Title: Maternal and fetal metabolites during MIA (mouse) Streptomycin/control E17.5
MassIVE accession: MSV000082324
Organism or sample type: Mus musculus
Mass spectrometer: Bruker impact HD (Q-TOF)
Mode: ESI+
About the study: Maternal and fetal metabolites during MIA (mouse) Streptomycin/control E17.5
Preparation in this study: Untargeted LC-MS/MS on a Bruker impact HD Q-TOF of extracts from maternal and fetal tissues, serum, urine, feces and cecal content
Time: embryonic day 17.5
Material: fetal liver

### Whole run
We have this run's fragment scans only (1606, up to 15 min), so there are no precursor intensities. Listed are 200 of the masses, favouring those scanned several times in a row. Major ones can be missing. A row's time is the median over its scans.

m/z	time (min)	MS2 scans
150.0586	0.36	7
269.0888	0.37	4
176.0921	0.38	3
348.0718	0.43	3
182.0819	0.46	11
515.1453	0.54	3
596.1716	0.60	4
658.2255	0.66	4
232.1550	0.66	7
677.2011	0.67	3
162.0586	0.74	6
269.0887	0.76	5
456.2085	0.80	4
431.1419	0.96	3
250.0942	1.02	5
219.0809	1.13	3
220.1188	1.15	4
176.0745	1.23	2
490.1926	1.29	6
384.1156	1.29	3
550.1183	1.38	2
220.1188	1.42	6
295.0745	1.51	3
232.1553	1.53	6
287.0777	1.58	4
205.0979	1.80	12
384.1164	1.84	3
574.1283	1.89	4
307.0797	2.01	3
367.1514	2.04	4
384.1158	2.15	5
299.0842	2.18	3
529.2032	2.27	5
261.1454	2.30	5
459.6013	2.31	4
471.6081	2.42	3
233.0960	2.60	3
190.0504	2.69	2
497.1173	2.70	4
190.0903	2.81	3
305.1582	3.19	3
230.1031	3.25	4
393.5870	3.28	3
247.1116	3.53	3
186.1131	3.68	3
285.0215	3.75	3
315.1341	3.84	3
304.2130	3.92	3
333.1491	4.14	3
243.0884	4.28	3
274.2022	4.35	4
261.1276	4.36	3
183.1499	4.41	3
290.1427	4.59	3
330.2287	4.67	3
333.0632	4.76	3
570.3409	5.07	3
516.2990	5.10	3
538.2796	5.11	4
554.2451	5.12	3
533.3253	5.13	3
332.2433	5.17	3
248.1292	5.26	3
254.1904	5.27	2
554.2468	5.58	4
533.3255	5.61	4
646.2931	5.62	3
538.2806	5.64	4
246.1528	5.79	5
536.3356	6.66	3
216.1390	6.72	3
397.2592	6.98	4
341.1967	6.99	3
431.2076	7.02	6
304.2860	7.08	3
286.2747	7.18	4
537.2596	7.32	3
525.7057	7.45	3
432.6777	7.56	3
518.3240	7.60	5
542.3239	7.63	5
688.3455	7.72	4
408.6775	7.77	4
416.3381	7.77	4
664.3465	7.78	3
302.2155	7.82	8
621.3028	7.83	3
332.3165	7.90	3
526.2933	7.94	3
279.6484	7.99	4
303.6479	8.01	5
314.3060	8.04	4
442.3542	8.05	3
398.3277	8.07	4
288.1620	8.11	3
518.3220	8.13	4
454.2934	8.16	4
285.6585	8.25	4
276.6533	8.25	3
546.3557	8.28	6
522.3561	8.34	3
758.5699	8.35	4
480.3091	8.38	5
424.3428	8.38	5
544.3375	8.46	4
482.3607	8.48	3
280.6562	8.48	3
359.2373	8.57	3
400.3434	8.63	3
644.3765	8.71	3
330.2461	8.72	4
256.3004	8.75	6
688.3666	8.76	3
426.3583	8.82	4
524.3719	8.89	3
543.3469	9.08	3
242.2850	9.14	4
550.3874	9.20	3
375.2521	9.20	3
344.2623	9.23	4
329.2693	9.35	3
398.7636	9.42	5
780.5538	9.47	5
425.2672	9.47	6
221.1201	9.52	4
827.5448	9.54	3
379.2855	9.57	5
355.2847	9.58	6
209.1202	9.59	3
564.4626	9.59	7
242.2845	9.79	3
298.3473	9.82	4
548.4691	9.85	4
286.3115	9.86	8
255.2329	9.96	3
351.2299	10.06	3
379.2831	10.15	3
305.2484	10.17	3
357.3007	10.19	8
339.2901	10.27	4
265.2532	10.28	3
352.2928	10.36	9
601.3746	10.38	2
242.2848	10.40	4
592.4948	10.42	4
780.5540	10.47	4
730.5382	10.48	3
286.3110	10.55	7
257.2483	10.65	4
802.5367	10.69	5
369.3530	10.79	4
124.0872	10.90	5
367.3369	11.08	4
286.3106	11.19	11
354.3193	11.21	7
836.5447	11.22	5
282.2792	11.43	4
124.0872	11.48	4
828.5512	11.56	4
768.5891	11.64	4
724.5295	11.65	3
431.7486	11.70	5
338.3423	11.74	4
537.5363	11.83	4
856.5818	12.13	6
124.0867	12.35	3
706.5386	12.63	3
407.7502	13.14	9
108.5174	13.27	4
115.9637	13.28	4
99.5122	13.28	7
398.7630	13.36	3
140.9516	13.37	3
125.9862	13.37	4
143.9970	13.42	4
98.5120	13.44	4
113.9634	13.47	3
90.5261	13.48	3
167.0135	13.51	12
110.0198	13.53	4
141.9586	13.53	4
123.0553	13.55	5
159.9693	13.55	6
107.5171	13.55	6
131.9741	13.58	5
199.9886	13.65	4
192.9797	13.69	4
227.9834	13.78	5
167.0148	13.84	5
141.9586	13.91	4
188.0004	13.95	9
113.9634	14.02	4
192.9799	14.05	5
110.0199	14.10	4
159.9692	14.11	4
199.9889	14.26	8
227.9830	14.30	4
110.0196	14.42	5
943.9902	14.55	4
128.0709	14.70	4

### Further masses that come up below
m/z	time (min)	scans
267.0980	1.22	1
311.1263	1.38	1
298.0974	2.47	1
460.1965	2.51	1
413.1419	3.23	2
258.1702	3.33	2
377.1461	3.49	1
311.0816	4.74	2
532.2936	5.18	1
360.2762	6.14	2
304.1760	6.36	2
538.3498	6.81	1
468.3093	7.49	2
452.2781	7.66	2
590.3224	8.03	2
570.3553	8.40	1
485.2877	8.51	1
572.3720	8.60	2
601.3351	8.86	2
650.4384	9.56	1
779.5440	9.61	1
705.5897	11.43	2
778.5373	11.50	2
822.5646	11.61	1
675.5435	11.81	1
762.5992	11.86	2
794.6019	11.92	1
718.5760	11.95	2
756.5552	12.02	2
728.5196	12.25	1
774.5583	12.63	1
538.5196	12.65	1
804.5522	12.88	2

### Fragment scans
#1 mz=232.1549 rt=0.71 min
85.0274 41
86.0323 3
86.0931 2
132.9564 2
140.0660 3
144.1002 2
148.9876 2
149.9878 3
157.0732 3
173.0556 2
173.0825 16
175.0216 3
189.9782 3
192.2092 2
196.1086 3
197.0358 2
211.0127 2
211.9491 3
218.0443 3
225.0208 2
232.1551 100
CAR 4:0, C11H21NO4, [M+H]+; acylcarnitine by its class-specific fragments.
Peaks:
  m/z 85.0274 C4H5O2+
  m/z 232.1551 C11H22NO4+ (precursor)

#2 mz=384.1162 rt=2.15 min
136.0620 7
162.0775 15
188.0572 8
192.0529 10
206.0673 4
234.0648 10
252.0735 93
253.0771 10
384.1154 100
S-N6-succinyladenosine, C14H17N5O8, [M+H]+, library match (level 2). SMILES O=C(O)CC(Nc1ncnc2c1ncn2C1OC(CO)C(O)C1O)C(=O)O.
Peaks:
  m/z 136.0620 C5H6N5+ protonated adenine
  m/z 162.0775 C7H8N5+
  m/z 188.0572 C8H6N5O+
  m/z 252.0735 C9H10N5O4+ (*n1cnc2c(NC(CC(=O)O)C(=O)O)ncnc21)
  m/z 384.1154 C14H18N5O8+ (precursor)

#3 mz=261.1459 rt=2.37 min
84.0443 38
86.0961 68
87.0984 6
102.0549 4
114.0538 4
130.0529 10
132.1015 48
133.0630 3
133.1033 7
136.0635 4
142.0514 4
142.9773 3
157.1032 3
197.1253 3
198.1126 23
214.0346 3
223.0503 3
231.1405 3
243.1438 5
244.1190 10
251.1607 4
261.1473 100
Formula C11H20N2O5, ion [M+H]+. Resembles gamma-Glutamylleucine (CC(C)CC(N=C(O)CCC(N)C(=O)O)C(=O)O) but not peak for peak; possibly an isomer.
Peaks:
  m/z 84.0443 C4H6NO+
  m/z 86.0961 C5H12N+
  m/z 102.0549 C4H8NO2+
  m/z 132.1015 C6H14NO2+
  m/z 198.1126 C10H16NO3+ loss of CH5NO2
  m/z 244.1190 C11H18NO5+ loss of NH3
  m/z 261.1473 C11H21N2O5+ (precursor)

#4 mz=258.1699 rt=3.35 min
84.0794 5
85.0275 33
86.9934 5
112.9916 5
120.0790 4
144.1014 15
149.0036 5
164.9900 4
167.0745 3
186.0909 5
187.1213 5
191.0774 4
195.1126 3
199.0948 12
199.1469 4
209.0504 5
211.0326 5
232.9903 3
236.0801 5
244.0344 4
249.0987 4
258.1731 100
[M+H]+ of CAR 6:1, C13H23NO4 (rule-based lipid annotation).
Peaks:
  m/z 84.0794 C5H10N+
  m/z 85.0275 C4H5O2+
  m/z 144.1014 C7H14NO2+
  m/z 199.0948 C10H15O4+ loss of C3H9N

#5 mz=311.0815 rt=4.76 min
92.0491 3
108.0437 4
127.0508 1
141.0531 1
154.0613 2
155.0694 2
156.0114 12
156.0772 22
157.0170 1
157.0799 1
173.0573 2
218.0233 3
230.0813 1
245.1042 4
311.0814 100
[M+H]+, C12H14N4O4S, COc1cc(NS(=O)(=O)c2ccc(N)cc2)nc(OC)n1, Sulfadimethoxine [level 2] The isomer Sulfadoxine (COc1ncnc(NS(=O)(=O)c2ccc(N)cc2)c1OC) fits about as well.
Peaks:
  m/z 92.0491 C6H6N+
  m/z 108.0437 C6H6NO+
  m/z 127.0508 C5H7N2O2+
  m/z 154.0613 C6H8N3O2+
  m/z 155.0694 C8H11O3+
  m/z 156.0114 C6H6NO2S+
  m/z 156.0772 C6H10N3O2+
  m/z 218.0233 C6H8N3O4S+ loss of C6H7N
  m/z 245.1042 C12H13N4O2+ loss of H2O2S
  m/z 311.0814 C12H15N4O4S+ (precursor)

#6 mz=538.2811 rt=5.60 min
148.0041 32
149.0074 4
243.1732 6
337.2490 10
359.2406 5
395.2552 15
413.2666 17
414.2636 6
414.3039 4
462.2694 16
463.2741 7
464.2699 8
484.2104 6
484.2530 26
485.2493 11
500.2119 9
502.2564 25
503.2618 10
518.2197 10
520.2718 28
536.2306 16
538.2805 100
C26H45NO7S, [M+Na]+: Taurocholic acid or an isomer (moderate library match). O=C(CCC(C)C1CCC2C3C(O)CC4CC(O)CCC4(C)C3CC(O)C12C)NCCS(=O)(=O)O Could also be CC(CCC(=O)NCCS(=O)(=O)O)C1C(O)CC2C3C(O)CC4CC(O)CCC4(C)C3CCC21C.
Peaks:
  m/z 337.2490 C22H34NaO+
  m/z 462.2694 C26H40NO4S+
  m/z 464.2699 C22H42NO7S+ loss of C4H3Na
  m/z 520.2718 C26H43NNaO6S+ loss of H2O
  m/z 538.2805 C26H45NNaO7S+ (precursor)

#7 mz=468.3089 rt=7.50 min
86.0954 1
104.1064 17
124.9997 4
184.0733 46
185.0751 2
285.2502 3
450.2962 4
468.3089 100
Fragments are those of a lysophosphatidylcholine. Mass fits LPC 14:0, C22H46NO7P, as [M+H]+.
Peaks:
  m/z 104.1064 C5H14NO+
  m/z 124.9997 C2H6O4P+
  m/z 184.0733 C5H15NO4P+
  m/z 450.2962 C22H45NO6P+ loss of H2O
  m/z 468.3089 C22H47NO7P+ (precursor)

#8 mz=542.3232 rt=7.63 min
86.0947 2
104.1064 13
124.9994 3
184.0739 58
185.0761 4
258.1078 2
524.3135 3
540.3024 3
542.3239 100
Lipid: LPC 20:5 (C28H48NO7P, [M+H]+).
Peaks:
  m/z 104.1064 C5H14NO+
  m/z 124.9994 C2H6O4P+
  m/z 184.0739 C5H15NO4P+
  m/z 524.3135 C28H47NO6P+ loss of H2O
  m/z 542.3239 C28H49NO7P+ (precursor)

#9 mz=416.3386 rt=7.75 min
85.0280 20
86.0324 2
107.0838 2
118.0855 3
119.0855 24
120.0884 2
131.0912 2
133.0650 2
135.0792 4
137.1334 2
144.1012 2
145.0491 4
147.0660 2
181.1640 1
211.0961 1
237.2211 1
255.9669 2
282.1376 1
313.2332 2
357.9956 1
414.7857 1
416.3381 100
Lipid: CAR 16:0;O (C23H45NO5, [M+H]+).
Peaks:
  m/z 85.0280 C4H5O2+
  m/z 118.0855 C5H12NO2+
  m/z 119.0855 C9H11+
  m/z 133.0650 C9H9O+
  m/z 135.0792 C9H11O+
  m/z 137.1334 C10H17+
  m/z 144.1012 C7H14NO2+
  m/z 145.0491 C6H9O4+
  m/z 147.0660 C6H11O4+
  m/z 211.0961 C11H15O4+
  m/z 237.2211 C16H29O+
  m/z 416.3381 C23H46NO5+ (precursor)

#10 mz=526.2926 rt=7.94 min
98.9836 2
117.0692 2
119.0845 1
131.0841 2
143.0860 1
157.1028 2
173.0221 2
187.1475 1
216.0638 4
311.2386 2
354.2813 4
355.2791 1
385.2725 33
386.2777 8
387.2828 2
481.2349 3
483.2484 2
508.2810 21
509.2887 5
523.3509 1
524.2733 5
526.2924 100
Lipid: LPE 22:6 (C27H44NO7P, [M+H]+).
Peaks:
  m/z 98.9836 H4O4P+
  m/z 117.0692 C9H9+
  m/z 119.0845 C9H11+
  m/z 131.0841 C10H11+
  m/z 143.0860 C11H11+
  m/z 187.1475 C14H19+
  m/z 311.2386 C22H31O+
  m/z 354.2813 C24H36NO+
  m/z 385.2725 C25H37O3+
  m/z 481.2349 C25H38O7P+ loss of C2H7N
  m/z 483.2484 C25H40O7P+ loss of C2H5N
  m/z 508.2810 C27H43NO6P+ loss of H2O
  m/z 526.2924 C27H45NO7P+ (precursor)

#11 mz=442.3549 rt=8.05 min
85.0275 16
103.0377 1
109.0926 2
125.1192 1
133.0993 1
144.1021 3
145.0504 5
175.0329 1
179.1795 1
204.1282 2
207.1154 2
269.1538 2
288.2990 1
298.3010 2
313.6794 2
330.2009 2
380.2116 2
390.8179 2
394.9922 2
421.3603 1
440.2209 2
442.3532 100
acylcarnitine; CAR 18:1;O; C25H47NO5; [M+H]+.
Peaks:
  m/z 85.0275 C4H5O2+
  m/z 103.0377 C4H7O3+
  m/z 144.1021 C7H14NO2+
  m/z 145.0504 C6H9O4+
  m/z 179.1795 C13H23+
  m/z 207.1154 C16H15+
  m/z 442.3532 C25H48NO5+ (precursor)

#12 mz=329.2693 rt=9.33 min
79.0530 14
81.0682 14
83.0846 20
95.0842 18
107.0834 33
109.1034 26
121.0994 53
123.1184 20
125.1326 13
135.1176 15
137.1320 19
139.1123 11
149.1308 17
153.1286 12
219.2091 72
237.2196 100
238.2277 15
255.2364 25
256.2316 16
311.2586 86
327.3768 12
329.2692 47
Probably MG 16:1, C19H36O4, as [M+H]+. Confidence 0.75.
Peaks:
  m/z 79.0530 C6H7+
  m/z 83.0846 C6H11+
  m/z 95.0842 C7H11+
  m/z 125.1326 C9H17+
  m/z 135.1176 C10H15+
  m/z 137.1320 C10H17+
  m/z 139.1123 C9H15O+
  m/z 153.1286 C10H17O+
  m/z 219.2091 C16H27+
  m/z 237.2196 C16H29O+ loss of C3H8O3
  m/z 311.2586 C19H35O3+ loss of H2O
  m/z 329.2692 C19H37O4+ (precursor)

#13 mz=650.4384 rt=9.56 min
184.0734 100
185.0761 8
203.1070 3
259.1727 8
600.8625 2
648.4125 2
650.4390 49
Probably PC 25:1;O, C33H64NO9P, as [M+H]+. Confidence 0.74.
Peaks:
  m/z 184.0734 C5H15NO4P+
  m/z 650.4390 C33H65NO9P+ (precursor)

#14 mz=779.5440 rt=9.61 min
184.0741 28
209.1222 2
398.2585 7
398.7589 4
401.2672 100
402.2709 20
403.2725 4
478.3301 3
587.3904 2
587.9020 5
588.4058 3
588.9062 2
A weak lead: MG 20:4, C23H38O4, [2M+Na]+. This ion alone may not settle the call. Confidence 0.52.

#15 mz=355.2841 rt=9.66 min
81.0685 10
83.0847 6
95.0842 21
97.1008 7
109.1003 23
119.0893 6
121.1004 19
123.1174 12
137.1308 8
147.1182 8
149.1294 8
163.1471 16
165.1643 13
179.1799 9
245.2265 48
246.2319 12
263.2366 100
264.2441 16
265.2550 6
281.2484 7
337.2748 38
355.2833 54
[M+H]+ of MG 18:2, C21H38O4; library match, given at the level the spectrum supports.
Peaks:
  m/z 81.0685 C6H9+
  m/z 83.0847 C6H11+
  m/z 95.0842 C7H11+
  m/z 97.1008 C7H13+
  m/z 109.1003 C8H13+
  m/z 121.1004 C9H13+
  m/z 123.1174 C9H15+
  m/z 163.1471 C12H19+
  m/z 165.1643 C12H21+
  m/z 179.1799 C13H23+
  m/z 245.2265 C18H29+
  m/z 263.2366 C18H31O+ loss of C3H8O3
  m/z 281.2484 C18H33O2+ loss of C3H6O2
  m/z 337.2748 C21H37O3+ loss of H2O
  m/z 355.2833 C21H39O4+ (precursor)

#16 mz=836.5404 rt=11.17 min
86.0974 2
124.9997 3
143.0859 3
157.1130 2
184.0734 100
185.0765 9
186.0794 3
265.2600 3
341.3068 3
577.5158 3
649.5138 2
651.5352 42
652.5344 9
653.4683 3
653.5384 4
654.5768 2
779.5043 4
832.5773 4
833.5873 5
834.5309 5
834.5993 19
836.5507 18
PS 40:6, C46H78NO10P, [M+H]+; phosphatidylserine by its class-specific fragments.

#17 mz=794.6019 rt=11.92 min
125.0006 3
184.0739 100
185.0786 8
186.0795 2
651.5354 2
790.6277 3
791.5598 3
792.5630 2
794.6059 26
ether phosphatidylcholine; PC O-38:5; C46H84NO7P; [M+H]+.
Peaks:
  m/z 184.0739 C5H15NO4P+
  m/z 794.6059 C46H85NO7P+ (precursor)

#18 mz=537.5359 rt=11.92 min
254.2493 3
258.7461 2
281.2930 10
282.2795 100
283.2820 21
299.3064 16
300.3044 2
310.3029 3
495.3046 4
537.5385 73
[M+H]+ of C34H68N2O2; probably N-[2-(hexadecanoylamino)ethyl]hexadecanamide, CCCCCCCCCCCCCCCC(=O)NCCNC(=O)CCCCCCCCCCCCCCC or a near isomer. Confidence 0.70. Class: Fatty Acyls.
Peaks:
  m/z 281.2930 C18H37N2+
  m/z 282.2795 C18H36NO+
  m/z 299.3064 C18H39N2O+
  m/z 537.5385 C34H69N2O2+ (precursor)

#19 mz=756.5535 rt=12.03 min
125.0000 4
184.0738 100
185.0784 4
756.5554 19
Lipid: PC 34:3 (C42H78NO8P, [M+H]+).
Peaks:
  m/z 184.0738 C5H15NO4P+
  m/z 756.5554 C42H79NO8P+ (precursor)

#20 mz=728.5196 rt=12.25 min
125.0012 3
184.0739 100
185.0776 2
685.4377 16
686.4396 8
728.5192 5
PC 32:3, C40H74NO8P, [M+H]+; phosphatidylcholine by its class-specific fragments.
Peaks:
  m/z 184.0739 C5H15NO4P+
  m/z 728.5192 C40H75NO8P+ (precursor)

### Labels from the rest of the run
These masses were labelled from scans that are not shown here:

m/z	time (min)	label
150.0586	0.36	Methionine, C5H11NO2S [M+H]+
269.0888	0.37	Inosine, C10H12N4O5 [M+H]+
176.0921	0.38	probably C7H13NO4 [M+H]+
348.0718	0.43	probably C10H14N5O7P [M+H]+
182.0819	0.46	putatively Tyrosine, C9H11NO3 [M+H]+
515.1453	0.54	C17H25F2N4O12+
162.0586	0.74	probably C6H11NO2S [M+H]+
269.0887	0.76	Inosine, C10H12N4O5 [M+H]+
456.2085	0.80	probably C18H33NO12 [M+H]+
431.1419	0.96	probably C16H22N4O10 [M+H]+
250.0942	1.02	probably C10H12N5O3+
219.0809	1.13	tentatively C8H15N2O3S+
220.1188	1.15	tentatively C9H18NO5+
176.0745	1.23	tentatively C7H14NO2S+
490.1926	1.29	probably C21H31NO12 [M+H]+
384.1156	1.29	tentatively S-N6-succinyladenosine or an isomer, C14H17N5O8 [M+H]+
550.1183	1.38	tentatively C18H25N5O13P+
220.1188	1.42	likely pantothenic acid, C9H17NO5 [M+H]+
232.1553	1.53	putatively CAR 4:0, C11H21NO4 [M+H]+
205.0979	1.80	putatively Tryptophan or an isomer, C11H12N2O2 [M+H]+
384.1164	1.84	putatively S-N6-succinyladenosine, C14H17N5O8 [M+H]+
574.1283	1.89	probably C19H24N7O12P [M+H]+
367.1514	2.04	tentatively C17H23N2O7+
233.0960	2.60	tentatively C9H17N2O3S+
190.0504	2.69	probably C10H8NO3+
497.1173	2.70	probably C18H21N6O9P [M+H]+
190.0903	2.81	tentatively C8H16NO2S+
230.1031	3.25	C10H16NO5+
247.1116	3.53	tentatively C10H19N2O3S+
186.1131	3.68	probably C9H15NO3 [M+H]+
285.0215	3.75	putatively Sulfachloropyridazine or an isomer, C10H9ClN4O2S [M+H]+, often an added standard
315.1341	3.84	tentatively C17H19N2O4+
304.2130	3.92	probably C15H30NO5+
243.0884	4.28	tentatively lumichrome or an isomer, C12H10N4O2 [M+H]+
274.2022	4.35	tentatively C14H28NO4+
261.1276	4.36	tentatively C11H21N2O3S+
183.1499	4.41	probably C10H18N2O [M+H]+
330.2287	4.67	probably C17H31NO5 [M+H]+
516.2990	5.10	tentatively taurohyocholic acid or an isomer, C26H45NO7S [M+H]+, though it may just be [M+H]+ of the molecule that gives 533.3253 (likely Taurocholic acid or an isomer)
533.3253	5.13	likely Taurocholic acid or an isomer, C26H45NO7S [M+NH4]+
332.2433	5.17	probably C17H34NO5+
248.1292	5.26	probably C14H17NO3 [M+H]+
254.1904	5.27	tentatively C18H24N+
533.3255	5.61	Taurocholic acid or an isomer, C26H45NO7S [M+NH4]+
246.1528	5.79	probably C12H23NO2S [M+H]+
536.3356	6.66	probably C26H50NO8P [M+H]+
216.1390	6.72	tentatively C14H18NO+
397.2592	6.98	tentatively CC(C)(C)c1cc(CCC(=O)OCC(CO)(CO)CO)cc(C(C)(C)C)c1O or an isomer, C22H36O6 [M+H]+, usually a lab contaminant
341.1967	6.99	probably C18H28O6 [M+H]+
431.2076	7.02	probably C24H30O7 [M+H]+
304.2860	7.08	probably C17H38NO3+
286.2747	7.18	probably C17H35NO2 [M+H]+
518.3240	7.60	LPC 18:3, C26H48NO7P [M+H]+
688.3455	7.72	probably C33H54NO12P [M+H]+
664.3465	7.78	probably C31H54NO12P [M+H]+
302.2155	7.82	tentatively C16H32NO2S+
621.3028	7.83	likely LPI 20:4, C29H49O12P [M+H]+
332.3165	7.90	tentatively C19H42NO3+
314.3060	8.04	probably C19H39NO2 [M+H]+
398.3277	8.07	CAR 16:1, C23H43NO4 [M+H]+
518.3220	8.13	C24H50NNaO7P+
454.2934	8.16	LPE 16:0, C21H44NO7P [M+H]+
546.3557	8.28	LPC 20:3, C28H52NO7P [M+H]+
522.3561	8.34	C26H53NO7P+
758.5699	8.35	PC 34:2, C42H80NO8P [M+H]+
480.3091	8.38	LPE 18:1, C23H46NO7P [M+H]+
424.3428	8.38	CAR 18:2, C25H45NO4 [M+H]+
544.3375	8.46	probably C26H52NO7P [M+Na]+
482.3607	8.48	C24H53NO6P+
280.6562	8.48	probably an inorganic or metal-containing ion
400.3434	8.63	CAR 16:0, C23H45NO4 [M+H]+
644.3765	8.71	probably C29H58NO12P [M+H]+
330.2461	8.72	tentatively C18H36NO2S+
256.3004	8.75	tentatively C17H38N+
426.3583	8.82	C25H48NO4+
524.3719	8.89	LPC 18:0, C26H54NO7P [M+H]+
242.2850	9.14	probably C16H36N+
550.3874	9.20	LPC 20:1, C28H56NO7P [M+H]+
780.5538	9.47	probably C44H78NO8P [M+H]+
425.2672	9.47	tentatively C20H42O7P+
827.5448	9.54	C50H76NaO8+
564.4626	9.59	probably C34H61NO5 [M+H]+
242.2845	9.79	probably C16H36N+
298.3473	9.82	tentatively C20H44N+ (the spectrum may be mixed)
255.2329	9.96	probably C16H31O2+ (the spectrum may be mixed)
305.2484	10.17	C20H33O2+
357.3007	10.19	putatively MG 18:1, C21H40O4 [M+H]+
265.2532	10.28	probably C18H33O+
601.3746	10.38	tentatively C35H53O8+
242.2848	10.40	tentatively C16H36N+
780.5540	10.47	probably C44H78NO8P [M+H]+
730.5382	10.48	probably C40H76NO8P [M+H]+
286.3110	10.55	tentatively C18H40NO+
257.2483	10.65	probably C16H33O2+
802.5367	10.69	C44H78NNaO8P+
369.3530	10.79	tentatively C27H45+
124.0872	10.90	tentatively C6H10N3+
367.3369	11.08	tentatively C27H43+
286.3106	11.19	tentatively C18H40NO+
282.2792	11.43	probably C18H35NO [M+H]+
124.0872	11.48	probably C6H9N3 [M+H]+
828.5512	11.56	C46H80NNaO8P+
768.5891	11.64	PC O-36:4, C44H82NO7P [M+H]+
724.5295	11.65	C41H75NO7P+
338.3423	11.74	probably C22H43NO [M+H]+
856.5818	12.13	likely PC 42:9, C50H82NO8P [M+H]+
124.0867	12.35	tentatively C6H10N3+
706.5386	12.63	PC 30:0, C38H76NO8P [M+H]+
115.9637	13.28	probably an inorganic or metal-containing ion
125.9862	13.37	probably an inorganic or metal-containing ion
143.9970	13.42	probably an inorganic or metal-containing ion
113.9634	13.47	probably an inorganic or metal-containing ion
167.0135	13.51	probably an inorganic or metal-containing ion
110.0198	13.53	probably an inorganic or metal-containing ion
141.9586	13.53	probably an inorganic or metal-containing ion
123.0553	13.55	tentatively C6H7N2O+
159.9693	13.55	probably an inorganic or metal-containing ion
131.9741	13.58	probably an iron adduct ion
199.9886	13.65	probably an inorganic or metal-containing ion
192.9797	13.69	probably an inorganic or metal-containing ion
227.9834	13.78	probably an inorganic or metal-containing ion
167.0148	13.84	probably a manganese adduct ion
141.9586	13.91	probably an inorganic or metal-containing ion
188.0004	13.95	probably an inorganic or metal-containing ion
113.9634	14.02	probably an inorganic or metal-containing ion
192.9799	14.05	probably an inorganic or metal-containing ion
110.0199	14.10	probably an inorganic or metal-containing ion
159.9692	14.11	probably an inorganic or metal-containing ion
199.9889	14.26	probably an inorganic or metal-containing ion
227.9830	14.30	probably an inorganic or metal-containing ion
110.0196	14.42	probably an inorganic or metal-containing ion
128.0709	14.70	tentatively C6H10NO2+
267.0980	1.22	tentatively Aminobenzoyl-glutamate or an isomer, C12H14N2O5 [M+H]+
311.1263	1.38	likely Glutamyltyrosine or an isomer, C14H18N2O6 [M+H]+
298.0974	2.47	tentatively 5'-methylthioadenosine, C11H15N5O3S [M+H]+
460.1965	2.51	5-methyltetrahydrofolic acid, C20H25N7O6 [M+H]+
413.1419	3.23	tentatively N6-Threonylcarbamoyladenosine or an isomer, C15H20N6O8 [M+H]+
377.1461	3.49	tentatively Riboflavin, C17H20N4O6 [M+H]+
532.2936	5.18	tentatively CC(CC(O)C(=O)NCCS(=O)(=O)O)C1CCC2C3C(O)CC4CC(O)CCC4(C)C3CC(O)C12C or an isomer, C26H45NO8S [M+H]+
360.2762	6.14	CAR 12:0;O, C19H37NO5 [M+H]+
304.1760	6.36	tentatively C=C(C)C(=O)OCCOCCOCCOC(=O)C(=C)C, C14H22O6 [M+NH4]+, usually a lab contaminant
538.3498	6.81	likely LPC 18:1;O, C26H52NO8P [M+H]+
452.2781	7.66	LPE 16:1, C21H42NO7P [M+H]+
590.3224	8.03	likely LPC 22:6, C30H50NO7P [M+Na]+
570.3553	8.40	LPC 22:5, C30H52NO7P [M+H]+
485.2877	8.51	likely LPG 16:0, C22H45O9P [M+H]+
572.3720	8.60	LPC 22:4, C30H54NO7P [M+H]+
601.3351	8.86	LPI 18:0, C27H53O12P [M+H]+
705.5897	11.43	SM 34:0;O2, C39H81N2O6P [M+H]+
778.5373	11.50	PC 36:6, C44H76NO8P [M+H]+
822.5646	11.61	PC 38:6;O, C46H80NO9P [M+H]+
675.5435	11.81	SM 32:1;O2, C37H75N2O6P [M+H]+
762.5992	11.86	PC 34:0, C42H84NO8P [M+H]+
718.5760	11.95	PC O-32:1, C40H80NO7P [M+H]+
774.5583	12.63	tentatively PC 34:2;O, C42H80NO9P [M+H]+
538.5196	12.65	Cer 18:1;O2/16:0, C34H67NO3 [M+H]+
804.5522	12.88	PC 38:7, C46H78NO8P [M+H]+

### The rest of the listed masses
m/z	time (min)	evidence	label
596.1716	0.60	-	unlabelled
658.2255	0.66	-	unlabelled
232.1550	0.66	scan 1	CAR 4:0, C11H21NO4 [M+H]+
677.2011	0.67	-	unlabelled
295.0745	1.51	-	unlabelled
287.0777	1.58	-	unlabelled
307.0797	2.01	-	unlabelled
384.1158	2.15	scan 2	putatively S-N6-succinyladenosine, C14H17N5O8 [M+H]+
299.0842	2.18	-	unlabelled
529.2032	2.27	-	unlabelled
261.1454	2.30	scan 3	tentatively gamma-Glutamylleucine or an isomer, C11H20N2O5 [M+H]+
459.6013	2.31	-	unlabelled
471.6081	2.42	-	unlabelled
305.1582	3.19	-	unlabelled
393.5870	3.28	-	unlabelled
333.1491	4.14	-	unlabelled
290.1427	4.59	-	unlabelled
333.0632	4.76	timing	probably [M+Na]+ of the molecule that gives 311.0816 (putatively Sulfadimethoxine or an isomer), often an added standard
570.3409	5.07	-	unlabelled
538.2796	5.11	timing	probably [M+Na]+ of the molecule that gives 533.3253 (likely Taurocholic acid or an isomer)
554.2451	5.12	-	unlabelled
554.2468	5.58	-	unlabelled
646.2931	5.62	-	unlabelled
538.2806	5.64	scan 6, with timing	probably [M+Na]+ of the molecule that gives 533.3255 (Taurocholic acid or an isomer)
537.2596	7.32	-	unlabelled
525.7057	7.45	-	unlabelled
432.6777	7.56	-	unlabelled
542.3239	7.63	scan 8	LPC 20:5, C28H48NO7P [M+H]+
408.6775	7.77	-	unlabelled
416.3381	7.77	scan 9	CAR 16:0;O, C23H45NO5 [M+H]+
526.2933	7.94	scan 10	LPE 22:6, C27H44NO7P [M+H]+
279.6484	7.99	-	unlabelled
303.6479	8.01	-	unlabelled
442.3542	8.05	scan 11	CAR 18:1;O, C25H47NO5 [M+H]+
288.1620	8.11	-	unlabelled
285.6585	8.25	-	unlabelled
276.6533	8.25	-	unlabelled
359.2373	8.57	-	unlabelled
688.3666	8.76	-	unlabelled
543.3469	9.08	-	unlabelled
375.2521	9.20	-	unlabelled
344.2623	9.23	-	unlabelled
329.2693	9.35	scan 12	likely MG 16:1, C19H36O4 [M+H]+
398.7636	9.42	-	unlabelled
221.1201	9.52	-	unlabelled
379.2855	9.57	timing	probably [M+H]+ of the molecule that gives 779.5440 (tentatively MG 20:4)
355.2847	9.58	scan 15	putatively MG 18:2, C21H38O4 [M+H]+
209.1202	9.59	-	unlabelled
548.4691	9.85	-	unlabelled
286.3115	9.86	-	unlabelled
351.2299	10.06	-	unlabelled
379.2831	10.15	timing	probably [M+Na]+ of the molecule that gives 357.3007 (putatively MG 18:1)
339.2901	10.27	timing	probably [M+H-H2O]+ of the molecule that gives 357.3007 (putatively MG 18:1)
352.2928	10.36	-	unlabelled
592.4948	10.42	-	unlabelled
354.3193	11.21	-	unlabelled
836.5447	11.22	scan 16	PS 40:6, C46H78NO10P [M+H]+
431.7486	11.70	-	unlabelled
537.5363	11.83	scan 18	likely N-[2-(hexadecanoylamino)ethyl]hexadecanamide or an isomer, C34H68N2O2 [M+H]+, usually a lab contaminant
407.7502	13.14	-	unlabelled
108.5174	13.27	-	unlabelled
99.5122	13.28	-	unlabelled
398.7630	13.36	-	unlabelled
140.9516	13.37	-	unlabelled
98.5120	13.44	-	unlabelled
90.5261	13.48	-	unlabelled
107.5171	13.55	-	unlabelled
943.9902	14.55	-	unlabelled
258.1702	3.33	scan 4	CAR 6:1, C13H23NO4 [M+H]+
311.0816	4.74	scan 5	putatively Sulfadimethoxine or an isomer, C12H14N4O4S [M+H]+, often an added standard
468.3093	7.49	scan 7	LPC 14:0, C22H46NO7P [M+H]+
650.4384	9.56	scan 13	likely PC 25:1;O, C33H64NO9P [M+H]+
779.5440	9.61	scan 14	tentatively MG 20:4, C23H38O4 [2M+Na]+
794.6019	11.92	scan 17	PC O-38:5, C46H84NO7P [M+H]+
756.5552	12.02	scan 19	PC 34:3, C42H78NO8P [M+H]+
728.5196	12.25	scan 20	PC 32:3, C40H74NO8P [M+H]+

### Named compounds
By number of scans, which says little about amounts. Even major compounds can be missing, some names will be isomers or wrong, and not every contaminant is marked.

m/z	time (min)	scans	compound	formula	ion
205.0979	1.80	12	putatively Tryptophan or an isomer	C11H12N2O2	[M+H]+
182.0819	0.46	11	putatively Tyrosine	C9H11NO3	[M+H]+
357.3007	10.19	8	putatively MG 18:1	C21H40O4	[M+H]+
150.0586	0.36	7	Methionine	C5H11NO2S	[M+H]+
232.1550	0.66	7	CAR 4:0	C11H21NO4	[M+H]+
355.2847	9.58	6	putatively MG 18:2	C21H38O4	[M+H]+
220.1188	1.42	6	likely pantothenic acid	C9H17NO5	[M+H]+
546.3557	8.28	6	LPC 20:3	C28H52NO7P	[M+H]+
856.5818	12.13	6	likely PC 42:9	C50H82NO8P	[M+H]+
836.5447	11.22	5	PS 40:6	C46H78NO10P	[M+H]+
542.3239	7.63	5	LPC 20:5	C28H48NO7P	[M+H]+
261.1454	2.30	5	tentatively gamma-Glutamylleucine or an isomer	C11H20N2O5	[M+H]+
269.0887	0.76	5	Inosine	C10H12N4O5	[M+H]+
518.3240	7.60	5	LPC 18:3	C26H48NO7P	[M+H]+
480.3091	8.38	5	LPE 18:1	C23H46NO7P	[M+H]+
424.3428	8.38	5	CAR 18:2	C25H45NO4	[M+H]+
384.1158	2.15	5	putatively S-N6-succinyladenosine	C14H17N5O8	[M+H]+
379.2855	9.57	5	tentatively MG 20:4	C23H38O4	probably [M+H]+
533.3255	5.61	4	Taurocholic acid or an isomer	C26H45NO7S	[M+NH4]+
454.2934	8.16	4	LPE 16:0	C21H44NO7P	[M+H]+
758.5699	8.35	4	PC 34:2	C42H80NO8P	[M+H]+
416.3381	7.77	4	CAR 16:0;O	C23H45NO5	[M+H]+
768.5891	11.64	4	PC O-36:4	C44H82NO7P	[M+H]+
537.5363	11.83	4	likely N-[2-(hexadecanoylamino)ethyl]hexadecanamide or an isomer, usually a lab contaminant	C34H68N2O2	[M+H]+
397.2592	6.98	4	tentatively CC(C)(C)c1cc(CCC(=O)OCC(CO)(CO)CO)cc(C(C)(C)C)c1O or an isomer, usually a lab contaminant	C22H36O6	[M+H]+
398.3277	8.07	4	CAR 16:1	C23H43NO4	[M+H]+
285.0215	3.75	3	putatively Sulfachloropyridazine or an isomer, often an added standard	C10H9ClN4O2S	[M+H]+
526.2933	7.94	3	LPE 22:6	C27H44NO7P	[M+H]+
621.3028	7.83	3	likely LPI 20:4	C29H49O12P	[M+H]+
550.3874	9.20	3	LPC 20:1	C28H56NO7P	[M+H]+
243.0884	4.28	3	tentatively lumichrome or an isomer	C12H10N4O2	[M+H]+
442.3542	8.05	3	CAR 18:1;O	C25H47NO5	[M+H]+
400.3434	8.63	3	CAR 16:0	C23H45NO4	[M+H]+
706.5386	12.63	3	PC 30:0	C38H76NO8P	[M+H]+
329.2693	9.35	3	likely MG 16:1	C19H36O4	[M+H]+
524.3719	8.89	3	LPC 18:0	C26H54NO7P	[M+H]+
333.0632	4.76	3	putatively Sulfadimethoxine or an isomer, often an added standard	C12H14N4O4S	probably [M+Na]+
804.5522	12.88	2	PC 38:7	C46H78NO8P	[M+H]+
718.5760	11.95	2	PC O-32:1	C40H80NO7P	[M+H]+
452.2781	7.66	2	LPE 16:1	C21H42NO7P	[M+H]+
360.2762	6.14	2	CAR 12:0;O	C19H37NO5	[M+H]+
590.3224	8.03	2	likely LPC 22:6	C30H50NO7P	[M+Na]+
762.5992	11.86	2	PC 34:0	C42H84NO8P	[M+H]+
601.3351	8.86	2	LPI 18:0	C27H53O12P	[M+H]+
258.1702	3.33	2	CAR 6:1	C13H23NO4	[M+H]+
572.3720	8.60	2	LPC 22:4	C30H54NO7P	[M+H]+
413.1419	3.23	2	tentatively N6-Threonylcarbamoyladenosine or an isomer	C15H20N6O8	[M+H]+
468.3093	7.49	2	LPC 14:0	C22H46NO7P	[M+H]+
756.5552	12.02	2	PC 34:3	C42H78NO8P	[M+H]+
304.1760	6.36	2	tentatively C=C(C)C(=O)OCCOCCOCCOC(=O)C(=C)C, usually a lab contaminant	C14H22O6	[M+NH4]+
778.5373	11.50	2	PC 36:6	C44H76NO8P	[M+H]+
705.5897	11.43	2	SM 34:0;O2	C39H81N2O6P	[M+H]+
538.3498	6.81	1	likely LPC 18:1;O	C26H52NO8P	[M+H]+
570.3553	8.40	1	LPC 22:5	C30H52NO7P	[M+H]+
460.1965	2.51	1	5-methyltetrahydrofolic acid	C20H25N7O6	[M+H]+
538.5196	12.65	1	Cer 18:1;O2/16:0	C34H67NO3	[M+H]+
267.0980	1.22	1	tentatively Aminobenzoyl-glutamate or an isomer	C12H14N2O5	[M+H]+
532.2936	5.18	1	tentatively CC(CC(O)C(=O)NCCS(=O)(=O)O)C1CCC2C3C(O)CC4CC(O)CCC4(C)C3CC(O)C12C or an isomer	C26H45NO8S	[M+H]+
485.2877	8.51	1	likely LPG 16:0	C22H45O9P	[M+H]+
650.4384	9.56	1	likely PC 25:1;O	C33H64NO9P	[M+H]+
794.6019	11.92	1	PC O-38:5	C46H84NO7P	[M+H]+
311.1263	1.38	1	likely Glutamyltyrosine or an isomer	C14H18N2O6	[M+H]+
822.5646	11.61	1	PC 38:6;O	C46H80NO9P	[M+H]+
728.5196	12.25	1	PC 32:3	C40H74NO8P	[M+H]+
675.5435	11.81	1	SM 32:1;O2	C37H75N2O6P	[M+H]+
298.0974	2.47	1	tentatively 5'-methylthioadenosine	C11H15N5O3S	[M+H]+
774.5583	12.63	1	tentatively PC 34:2;O	C42H80NO9P	[M+H]+
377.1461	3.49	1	tentatively Riboflavin	C17H20N4O6	[M+H]+